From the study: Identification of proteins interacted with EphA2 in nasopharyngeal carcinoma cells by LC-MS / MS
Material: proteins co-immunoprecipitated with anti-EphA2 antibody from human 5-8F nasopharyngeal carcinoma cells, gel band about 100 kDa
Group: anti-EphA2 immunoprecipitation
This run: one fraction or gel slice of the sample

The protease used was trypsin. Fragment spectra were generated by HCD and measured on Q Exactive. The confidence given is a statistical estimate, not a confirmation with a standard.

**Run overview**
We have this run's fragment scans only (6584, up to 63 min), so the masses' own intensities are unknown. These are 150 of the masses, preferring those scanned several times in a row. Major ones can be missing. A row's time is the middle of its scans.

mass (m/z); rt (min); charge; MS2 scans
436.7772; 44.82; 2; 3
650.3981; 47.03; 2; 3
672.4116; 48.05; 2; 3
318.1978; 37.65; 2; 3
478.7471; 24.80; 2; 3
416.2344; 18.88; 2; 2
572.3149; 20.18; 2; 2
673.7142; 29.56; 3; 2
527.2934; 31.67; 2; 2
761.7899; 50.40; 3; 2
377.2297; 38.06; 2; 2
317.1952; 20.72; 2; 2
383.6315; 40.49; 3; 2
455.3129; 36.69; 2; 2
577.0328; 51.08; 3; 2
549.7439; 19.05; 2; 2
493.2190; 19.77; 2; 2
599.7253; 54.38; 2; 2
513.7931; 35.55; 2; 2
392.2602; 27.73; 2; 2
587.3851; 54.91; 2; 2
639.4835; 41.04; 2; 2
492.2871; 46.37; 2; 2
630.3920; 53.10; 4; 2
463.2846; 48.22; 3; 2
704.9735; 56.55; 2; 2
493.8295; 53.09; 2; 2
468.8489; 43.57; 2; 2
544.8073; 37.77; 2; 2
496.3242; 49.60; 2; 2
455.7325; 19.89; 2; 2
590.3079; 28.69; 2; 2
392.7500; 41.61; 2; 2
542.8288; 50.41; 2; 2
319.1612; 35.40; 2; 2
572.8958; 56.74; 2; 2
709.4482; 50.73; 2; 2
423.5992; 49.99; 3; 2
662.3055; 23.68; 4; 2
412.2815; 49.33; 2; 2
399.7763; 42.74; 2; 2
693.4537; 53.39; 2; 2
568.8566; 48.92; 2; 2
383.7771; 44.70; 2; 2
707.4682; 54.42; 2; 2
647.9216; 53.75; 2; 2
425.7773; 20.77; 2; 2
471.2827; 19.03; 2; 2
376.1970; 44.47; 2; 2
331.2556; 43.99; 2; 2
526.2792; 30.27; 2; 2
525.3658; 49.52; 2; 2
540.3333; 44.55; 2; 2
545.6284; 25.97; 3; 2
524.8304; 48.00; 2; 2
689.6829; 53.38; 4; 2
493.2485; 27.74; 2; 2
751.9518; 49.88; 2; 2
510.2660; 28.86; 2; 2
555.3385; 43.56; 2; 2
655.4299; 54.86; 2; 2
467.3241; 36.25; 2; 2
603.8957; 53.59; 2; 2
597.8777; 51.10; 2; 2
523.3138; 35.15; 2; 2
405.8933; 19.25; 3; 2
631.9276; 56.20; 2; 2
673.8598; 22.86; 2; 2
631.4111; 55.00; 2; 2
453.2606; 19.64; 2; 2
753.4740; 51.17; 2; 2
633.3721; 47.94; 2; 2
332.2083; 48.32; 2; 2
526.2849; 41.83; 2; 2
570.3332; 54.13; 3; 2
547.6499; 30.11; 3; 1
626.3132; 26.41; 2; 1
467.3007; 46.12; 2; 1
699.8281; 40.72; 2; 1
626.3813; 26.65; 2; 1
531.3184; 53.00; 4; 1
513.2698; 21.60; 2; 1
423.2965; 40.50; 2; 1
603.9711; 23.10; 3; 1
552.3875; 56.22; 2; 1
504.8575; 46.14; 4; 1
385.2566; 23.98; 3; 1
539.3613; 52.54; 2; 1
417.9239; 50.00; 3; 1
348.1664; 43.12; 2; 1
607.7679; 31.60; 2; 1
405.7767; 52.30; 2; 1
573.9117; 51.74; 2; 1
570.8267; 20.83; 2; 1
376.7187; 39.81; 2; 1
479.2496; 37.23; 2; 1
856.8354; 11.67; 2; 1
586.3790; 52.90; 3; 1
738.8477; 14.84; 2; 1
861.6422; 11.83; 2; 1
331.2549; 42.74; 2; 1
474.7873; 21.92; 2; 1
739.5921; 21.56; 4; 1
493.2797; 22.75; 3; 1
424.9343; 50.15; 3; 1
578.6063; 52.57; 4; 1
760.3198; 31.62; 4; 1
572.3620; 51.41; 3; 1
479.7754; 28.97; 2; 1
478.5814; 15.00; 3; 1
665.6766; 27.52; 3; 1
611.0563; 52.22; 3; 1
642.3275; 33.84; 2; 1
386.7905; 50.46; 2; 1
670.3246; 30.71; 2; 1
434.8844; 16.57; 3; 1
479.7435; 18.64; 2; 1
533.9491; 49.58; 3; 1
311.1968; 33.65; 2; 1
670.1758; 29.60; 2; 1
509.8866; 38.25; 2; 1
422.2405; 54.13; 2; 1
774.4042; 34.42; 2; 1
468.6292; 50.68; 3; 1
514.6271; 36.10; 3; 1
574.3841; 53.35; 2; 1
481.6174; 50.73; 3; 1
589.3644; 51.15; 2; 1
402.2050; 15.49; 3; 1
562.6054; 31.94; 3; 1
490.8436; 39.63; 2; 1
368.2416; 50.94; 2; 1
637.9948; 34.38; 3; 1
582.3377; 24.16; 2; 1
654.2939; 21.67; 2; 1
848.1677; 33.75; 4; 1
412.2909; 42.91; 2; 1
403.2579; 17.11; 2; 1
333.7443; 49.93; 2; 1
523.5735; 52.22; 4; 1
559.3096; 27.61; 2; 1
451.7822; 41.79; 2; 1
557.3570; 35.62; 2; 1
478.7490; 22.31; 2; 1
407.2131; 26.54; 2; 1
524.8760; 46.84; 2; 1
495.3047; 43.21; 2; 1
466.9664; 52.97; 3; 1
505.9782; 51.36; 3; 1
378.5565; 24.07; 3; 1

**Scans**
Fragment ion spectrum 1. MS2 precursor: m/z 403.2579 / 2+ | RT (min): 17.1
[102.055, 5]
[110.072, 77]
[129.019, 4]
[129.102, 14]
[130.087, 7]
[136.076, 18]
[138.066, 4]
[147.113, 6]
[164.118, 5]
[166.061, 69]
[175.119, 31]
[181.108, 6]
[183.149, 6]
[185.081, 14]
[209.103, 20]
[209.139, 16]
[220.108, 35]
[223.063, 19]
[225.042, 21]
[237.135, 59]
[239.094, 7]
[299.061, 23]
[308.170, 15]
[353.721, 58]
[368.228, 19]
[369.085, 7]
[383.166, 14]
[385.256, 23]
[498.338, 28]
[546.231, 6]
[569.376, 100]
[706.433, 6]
What each peak is:
ion	m/z
y1 +R	175.119
y3 +PL	385.256
y4 +I	498.338
y5 +A	569.376
y6 +H	706.433
y6++	353.721
b2 +VH	237.135
b3 +A	308.170
y3-NH3	368.228
a2	209.139
int HA-CO	181.108
int HA	209.103
immonium H	110.072
Best match: VHAIPLR
How sure: 98%
From: Guanine nucleotide-binding protein G(I)/G(S)/G(T) subunit beta-1 (GNB1, P62873) (or a close relative)

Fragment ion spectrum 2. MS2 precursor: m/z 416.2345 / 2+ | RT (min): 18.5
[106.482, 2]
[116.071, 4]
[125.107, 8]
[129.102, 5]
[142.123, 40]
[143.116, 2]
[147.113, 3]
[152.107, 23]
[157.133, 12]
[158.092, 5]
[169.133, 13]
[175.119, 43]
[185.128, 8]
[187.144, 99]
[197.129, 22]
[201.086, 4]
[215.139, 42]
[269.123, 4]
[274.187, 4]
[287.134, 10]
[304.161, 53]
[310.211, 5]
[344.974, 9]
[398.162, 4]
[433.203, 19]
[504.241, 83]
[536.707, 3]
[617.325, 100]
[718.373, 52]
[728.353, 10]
What each peak is:
ion	m/z
y1 +R	175.119
y2 +E	304.161
y3 +E	433.203
y4 +A	504.241
y5 +I	617.325
y6 +T	718.373
b2 +LT	215.139
y1-NH3	158.092
y2-NH3	287.134
b2-H2O	197.129
b3-H2O	310.211
a2	187.144
int IA-CO	157.133
int IA	185.128
int AE	201.086
Best match: LTIAEER
How sure: 99%
From: Small ribosomal subunit protein eS4, X isoform (RPS4X, P62701) (or a close relative)

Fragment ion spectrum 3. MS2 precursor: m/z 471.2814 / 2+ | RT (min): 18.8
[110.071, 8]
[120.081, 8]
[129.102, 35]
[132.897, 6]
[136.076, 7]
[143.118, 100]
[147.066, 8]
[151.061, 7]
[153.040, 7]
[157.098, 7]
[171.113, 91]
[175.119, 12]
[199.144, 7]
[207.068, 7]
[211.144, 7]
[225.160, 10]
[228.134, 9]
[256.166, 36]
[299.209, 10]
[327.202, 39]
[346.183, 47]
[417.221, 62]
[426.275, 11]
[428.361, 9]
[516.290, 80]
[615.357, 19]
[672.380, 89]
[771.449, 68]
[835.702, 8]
What each peak is:
ion	m/z
y1 +R	175.119
y4 +GGG	346.183
y5 +A	417.221
y6 +V	516.290
y7 +V	615.357
y8 +G	672.380
y9 +V	771.449
b2 +AV	171.113
b4 +VG	327.202
b5 +V	426.275
a2	143.118
a4	299.209
int VG-CO	129.102
int VG	157.098
int VV	199.144
int VAG	228.134
int VVG	256.166
Best match: AVVGVVAGGGR
How sure: 99%
From: Large ribosomal subunit protein uL2 (RPL8, P62917)

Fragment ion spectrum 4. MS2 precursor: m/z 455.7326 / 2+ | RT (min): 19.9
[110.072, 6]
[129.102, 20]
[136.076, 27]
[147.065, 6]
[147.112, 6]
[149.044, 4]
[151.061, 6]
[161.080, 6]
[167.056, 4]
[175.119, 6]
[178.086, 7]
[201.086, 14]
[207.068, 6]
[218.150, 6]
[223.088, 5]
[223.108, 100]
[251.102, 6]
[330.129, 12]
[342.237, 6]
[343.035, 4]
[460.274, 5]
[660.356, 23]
What each peak is:
ion	m/z
y1 +K	147.112
y2 +A	218.150
y4 +EL	460.274
y6 +AE	660.356
b2 +SY	251.102
y1-H2O	129.102
a2	223.108
int AE	201.086
int AEE	330.129
immonium Y	136.076
Best match: SYAEELAK
How sure: 95%
From: Very-long-chain 3-oxoacyl-CoA reductase (HSD17B12, Q53GQ0)

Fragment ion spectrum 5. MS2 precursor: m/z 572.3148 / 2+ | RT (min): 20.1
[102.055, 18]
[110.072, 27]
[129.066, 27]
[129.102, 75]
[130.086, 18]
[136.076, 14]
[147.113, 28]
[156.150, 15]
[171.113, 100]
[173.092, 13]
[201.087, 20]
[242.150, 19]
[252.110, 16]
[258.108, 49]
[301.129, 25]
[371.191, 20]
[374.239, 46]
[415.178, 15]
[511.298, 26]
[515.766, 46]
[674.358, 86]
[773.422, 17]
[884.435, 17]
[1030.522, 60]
What each peak is:
ion	m/z
y1 +K	147.113
y3 +NL	374.239
y4 +H	511.298
y5 +Y	674.358
y6 +V	773.422
y9 +GAE	1030.522
y9++	515.766
b2 +IG	171.113
b3 +A	242.150
b4 +E	371.191
b8	884.435
y1-H2O	129.102
y1-NH3	130.086
int GA	129.066
int AE-CO	173.092
int AE	201.087
int HN	252.110
int GAE	258.108
int YH	301.129
immonium E	102.055
immonium H	110.072
immonium Y	136.076
Best match: IGAEVYHNLK
How sure: 99%
From: Alpha-enolase (ENO1, P06733)

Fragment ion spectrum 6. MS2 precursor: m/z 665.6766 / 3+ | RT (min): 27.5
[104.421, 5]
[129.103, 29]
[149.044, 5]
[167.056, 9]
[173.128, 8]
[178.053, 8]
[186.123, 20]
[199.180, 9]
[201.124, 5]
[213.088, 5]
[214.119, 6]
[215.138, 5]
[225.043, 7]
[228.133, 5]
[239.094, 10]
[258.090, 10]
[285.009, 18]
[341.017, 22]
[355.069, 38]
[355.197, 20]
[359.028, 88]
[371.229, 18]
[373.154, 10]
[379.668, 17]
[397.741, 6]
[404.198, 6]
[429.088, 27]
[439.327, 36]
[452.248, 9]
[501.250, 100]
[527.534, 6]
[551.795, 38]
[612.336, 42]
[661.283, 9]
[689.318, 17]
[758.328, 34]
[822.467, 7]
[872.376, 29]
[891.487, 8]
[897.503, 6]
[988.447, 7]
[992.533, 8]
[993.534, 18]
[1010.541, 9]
What each peak is:
ion	m/z
y3 +PC[+57.0215]K	404.198
y4 +P	501.250
y5 +C[+57.0215]	661.283
y6 +P	758.328
y6++	379.668
y7 +N	872.376
b3 +KLE	371.229
b6 +PSG	612.336
b7++ +P	355.197
b8 +I	822.467
b10 +ST	1010.541
y1-H2O	129.103
b9-H2O	891.487
b10-H2O	992.533
b10-NH3	993.534
int IS-CO	173.128
int IS	201.124
int TI	215.138
int IN	228.133
int PC[+57.0215]	258.090
int PSGPI	452.248
Best match: KLEPSGPISTINPC[+57.0215]PPC[+57.0215]K
How sure: 99%

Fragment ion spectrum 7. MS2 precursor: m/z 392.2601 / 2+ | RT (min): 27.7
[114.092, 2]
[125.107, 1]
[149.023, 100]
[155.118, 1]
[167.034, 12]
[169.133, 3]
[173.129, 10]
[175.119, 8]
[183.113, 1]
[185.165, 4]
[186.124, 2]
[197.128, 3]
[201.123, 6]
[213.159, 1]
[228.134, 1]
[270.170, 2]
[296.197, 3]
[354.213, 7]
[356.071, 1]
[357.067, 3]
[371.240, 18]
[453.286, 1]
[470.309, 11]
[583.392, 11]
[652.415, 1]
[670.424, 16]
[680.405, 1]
What each peak is:
ion	m/z
y1 +R	175.119
y3 +PV	371.240
y4 +V	470.309
y5 +I	583.392
y6 +S	670.424
b2 +LS	201.123
y3-NH3	354.213
y4-NH3	453.286
y6-H2O	652.415
b2-H2O	183.113
b3-H2O	296.197
a2	173.129
int VP-CO	169.133
int IV-CO	185.165
int VP	197.128
int IV	213.159
Best match: LSIVPVR
How sure: 99%
From: Small ribosomal subunit protein uS5 (RPS2, P15880)

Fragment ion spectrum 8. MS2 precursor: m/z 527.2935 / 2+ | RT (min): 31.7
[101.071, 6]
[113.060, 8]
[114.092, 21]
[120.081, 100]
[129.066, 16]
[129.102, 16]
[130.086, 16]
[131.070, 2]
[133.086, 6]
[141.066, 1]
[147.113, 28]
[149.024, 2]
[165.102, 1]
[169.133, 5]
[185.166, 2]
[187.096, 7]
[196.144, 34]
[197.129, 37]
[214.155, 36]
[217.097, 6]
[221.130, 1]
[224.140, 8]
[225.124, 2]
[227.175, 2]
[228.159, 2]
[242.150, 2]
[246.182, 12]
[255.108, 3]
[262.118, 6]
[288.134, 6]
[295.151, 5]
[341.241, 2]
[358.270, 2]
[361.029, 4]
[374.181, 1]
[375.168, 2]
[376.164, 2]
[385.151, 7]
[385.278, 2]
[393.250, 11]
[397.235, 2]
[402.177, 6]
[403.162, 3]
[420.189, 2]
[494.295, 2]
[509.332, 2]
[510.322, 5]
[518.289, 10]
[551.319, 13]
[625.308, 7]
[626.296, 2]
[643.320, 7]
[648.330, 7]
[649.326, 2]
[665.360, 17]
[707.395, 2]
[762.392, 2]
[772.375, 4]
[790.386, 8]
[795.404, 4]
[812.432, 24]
What each peak is:
ion	m/z
y1 +K	147.113
y2 +V	246.182
y3 +F	393.250
y4 +T	494.295
y5 +G	551.319
y6 +N	665.360
y7 +F	812.432
b2 +QI	242.150
y1-H2O	129.102
y1-NH3	130.086
y6-NH3	648.330
y7-NH3	795.404
b2-H2O	224.140
b2-NH3	225.124
b6-H2O	643.320
b7-H2O	790.386
a1	101.071
a2	214.155
p-H2O++	518.289
int FN	262.118
int FNGT	420.189
immonium F	120.081
Best match: QIFNGTFVK
How sure: 99%
From: Large ribosomal subunit protein uL30 (RPL7, P18124)

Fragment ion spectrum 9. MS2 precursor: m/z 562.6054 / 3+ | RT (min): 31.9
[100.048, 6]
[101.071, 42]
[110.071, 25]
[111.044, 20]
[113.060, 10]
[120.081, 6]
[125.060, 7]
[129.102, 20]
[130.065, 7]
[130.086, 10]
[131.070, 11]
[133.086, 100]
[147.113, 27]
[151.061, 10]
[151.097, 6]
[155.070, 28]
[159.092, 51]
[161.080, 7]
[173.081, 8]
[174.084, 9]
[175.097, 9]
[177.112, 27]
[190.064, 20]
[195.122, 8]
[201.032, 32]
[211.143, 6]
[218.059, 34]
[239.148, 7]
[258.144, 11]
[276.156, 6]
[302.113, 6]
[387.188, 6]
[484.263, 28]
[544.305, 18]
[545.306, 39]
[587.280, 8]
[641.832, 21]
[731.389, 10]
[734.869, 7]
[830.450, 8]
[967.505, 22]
What each peak is:
ion	m/z
y1 +K	147.113
y2 +E	276.156
y6	731.389
y7 +V	830.450
y8 +H	967.505
y8++	484.263
y11++ +DSI	641.832
y12++ +W	734.869
b2 +GC[+57.0215]	218.059
y1-H2O	129.102
y1-NH3	130.086
y2-H2O	258.144
y2-NH3++	130.065
y3-NH3	387.188
a2	190.064
immonium Q	101.071
immonium H	110.071
immonium W	159.092
Best match: GC[+57.0215]WDSIHVVEVQEK
How sure: 99%
From: F-actin-capping protein subunit beta (CAPZB, P47756)

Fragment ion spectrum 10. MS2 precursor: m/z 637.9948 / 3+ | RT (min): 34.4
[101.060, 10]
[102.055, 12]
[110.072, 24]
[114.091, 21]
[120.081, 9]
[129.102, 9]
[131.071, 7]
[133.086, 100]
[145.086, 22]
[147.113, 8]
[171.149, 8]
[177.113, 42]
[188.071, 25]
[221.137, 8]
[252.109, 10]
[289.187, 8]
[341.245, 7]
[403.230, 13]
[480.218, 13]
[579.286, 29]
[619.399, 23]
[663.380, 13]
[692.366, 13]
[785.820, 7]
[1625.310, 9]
What each peak is:
ion	m/z
y1 +K	147.113
y3 +AA	289.187
y4 +N	403.230
y6 +FI	663.380
b2 +HN	252.109
b4 +ID	480.218
b5 +V	579.286
b6 +L	692.366
y1-H2O	129.102
immonium E	102.055
immonium H	110.072
immonium F	120.081
Best match: HNIDVLEGNEQFINAAK
How sure: 99%
From: Trypsin (P00761, Sus scrofa), a common contaminant

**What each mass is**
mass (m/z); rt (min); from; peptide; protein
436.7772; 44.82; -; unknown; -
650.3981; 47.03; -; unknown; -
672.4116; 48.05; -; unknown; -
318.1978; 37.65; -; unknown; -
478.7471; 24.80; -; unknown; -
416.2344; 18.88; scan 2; LTIAEER; RPS4X (or a close relative)
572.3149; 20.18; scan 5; IGAEVYHNLK; ENO1
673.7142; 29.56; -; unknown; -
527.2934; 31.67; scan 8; QIFNGTFVK; RPL7
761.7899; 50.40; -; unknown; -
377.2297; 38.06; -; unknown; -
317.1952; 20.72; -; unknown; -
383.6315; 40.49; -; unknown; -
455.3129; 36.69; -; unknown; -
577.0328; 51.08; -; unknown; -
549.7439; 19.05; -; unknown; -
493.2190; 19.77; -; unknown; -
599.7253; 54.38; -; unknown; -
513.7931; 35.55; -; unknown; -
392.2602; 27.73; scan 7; LSIVPVR; RPS2
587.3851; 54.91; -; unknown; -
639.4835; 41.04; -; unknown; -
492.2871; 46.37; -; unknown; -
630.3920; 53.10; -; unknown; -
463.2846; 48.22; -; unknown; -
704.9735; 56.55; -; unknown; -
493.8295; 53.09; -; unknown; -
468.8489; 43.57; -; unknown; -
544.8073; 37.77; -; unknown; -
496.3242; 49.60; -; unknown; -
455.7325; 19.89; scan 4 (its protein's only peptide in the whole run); SYAEELAK; HSD17B12 (rests on one peptide)
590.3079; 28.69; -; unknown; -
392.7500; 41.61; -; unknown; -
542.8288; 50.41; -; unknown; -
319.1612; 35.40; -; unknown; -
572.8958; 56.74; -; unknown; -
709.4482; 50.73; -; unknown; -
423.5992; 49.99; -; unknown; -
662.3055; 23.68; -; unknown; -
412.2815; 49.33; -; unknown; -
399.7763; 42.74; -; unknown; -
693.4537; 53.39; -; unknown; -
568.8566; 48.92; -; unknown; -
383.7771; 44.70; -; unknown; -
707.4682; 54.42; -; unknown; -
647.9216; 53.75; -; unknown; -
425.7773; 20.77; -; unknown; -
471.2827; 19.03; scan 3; AVVGVVAGGGR; RPL8
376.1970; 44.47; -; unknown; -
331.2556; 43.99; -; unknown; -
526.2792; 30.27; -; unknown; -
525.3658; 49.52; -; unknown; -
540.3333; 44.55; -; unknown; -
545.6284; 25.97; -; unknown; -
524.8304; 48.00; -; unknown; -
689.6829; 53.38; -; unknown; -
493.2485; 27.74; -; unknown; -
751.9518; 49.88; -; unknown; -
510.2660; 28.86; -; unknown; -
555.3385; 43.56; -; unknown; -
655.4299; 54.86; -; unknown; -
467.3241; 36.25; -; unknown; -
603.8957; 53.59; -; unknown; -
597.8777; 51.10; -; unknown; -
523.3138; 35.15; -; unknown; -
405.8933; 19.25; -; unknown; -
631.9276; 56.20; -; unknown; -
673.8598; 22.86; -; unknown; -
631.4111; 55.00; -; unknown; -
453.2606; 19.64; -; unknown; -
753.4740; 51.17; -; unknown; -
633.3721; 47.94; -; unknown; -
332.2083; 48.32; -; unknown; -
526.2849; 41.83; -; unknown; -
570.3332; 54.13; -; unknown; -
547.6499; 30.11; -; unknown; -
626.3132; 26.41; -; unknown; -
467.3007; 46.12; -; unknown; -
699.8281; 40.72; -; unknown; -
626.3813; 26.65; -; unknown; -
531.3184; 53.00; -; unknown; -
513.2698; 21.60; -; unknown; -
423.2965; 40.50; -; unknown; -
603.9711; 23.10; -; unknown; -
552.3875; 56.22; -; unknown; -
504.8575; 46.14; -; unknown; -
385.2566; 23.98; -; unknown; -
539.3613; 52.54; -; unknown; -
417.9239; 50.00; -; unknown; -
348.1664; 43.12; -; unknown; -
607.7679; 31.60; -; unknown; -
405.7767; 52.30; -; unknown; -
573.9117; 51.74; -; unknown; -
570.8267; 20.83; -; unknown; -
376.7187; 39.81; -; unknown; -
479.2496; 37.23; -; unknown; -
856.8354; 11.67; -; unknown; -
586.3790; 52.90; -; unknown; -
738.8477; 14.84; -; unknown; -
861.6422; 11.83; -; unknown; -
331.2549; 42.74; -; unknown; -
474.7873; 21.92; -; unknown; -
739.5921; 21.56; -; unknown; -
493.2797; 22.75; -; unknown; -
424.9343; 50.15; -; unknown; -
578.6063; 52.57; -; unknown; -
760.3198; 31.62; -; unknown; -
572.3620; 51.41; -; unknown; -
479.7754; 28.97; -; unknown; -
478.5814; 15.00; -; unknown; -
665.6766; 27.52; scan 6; KLEPSGPISTINPC[+57.0215]PPC[+57.0215]K; -
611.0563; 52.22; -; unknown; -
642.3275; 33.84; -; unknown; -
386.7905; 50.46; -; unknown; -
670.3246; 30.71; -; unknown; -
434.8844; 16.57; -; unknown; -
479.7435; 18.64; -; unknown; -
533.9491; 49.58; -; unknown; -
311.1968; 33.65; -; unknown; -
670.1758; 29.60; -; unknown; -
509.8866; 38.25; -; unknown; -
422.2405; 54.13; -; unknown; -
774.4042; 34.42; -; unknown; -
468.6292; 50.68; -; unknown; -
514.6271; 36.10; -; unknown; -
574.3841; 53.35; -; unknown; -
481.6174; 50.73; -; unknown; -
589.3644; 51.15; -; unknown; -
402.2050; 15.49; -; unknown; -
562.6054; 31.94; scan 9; GC[+57.0215]WDSIHVVEVQEK; CAPZB
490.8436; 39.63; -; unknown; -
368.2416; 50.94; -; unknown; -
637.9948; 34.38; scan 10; HNIDVLEGNEQFINAAK; Trypsin (P00761) of Sus scrofa, a contaminant
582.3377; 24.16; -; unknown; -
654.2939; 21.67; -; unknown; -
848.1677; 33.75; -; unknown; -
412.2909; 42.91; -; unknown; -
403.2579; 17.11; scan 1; VHAIPLR; GNB1 (or a close relative)
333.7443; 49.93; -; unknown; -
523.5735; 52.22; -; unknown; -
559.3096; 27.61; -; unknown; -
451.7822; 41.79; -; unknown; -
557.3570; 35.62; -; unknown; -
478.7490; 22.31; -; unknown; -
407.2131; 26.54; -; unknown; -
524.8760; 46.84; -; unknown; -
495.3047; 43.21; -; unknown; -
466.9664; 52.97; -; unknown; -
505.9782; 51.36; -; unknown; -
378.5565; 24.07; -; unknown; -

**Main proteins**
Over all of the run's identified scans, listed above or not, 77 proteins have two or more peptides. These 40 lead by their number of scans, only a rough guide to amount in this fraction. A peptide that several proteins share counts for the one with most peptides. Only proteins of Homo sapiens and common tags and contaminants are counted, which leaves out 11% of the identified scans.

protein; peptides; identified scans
Keratin, type II cytoskeletal 1 (KRT1, P04264), a common contaminant; 27; 38
Trypsin (P00761, Sus scrofa), a common contaminant; 13; 31
Albumin (ALB, P02769, Bos taurus), a common contaminant; 21; 25
Keratin, type I cytoskeletal 9 (KRT9, P35527), a common contaminant; 13; 20
Keratin, type I cytoskeletal 10 (KRT10, P13645), a common contaminant; 18; 19
Isoform 2 of Tropomyosin alpha-3 chain (TPM3, P06753-2); 14; 15
Keratin, type II cytoskeletal 2 epidermal (KRT2, P35908), a common contaminant; 12; 13
Small ribosomal subunit protein eS4, X isoform (RPS4X, P62701); 11; 13
Annexin A1 (ANXA1, P04083); 11; 13
Keratin, type II cytoskeletal 6C (KRT6C, P48668) (or a close relative), a common contaminant; 10; 12
Small ribosomal subunit protein uS3 (RPS3, P23396); 11; 11
Small ribosomal subunit protein uS5 (RPS2, P15880); 9; 11
Elongation factor 1-alpha 1 (EEF1A1, P68104) (or a close relative); 8; 11
Large ribosomal subunit protein uL30 (RPL7, P18124); 7; 10
Keratin, type I cytoskeletal 14 (KRT14, P02533), a common contaminant; 9; 9
Large ribosomal subunit protein uL2 (RPL8, P62917); 6; 8
F-actin-capping protein subunit beta (CAPZB, P47756); 7; 7
Small ribosomal subunit protein eS1 (RPS3A, P61247); 7; 7
Keratin, type II cytoskeletal 5 (KRT5, P13647), a common contaminant; 6; 7
Tropomyosin alpha-4 chain (TPM4, P67936); 6; 7
Isoform 2 of Tropomyosin alpha-1 chain (TPM1, P09493-2) (or a close relative); 6; 7
Actin, cytoplasmic 2 (ACTG1, P63261) (or a close relative); 6; 6
Immunoglobulin lambda-1 light chain (P0DOX8) (or a close relative); 5; 6
ADP/ATP translocase 2 (SLC25A5, P05141); 5; 6
Alpha-enolase (ENO1, P06733); 5; 6
Glyceraldehyde-3-phosphate dehydrogenase (GAPDH, P04406); 4; 6
Desmoplakin (DSP, P15924); 5; 5
Small ribosomal subunit protein uS4 (RPS9, P46781); 5; 5
Keratin, type II cytoskeletal 8 (KRT8, P05787); 5; 5
14-3-3 protein epsilon (YWHAE, P62258); 4; 5
Small ribosomal subunit protein eS8 (RPS8, P62241); 4; 5
Immunoglobulin kappa constant (IGKC, P01834) (or a close relative); 2; 5
Large ribosomal subunit protein uL1 (RPL10A, P62906); 4; 4
Eukaryotic initiation factor 4A-I (EIF4A1, P60842); 4; 4
Small ribosomal subunit protein RACK1 (RACK1, P63244); 4; 4
Small ribosomal subunit protein eS6 (RPS6, P62753); 4; 4
Keratin, type I cytoskeletal 18 (KRT18, P05783); 4; 4
Prohibitin 1 (PHB1, P35232); 4; 4
Dermcidin (DCD, P81605), a common contaminant; 4; 4
Galectin-3 (LGALS3, P17931); 3; 4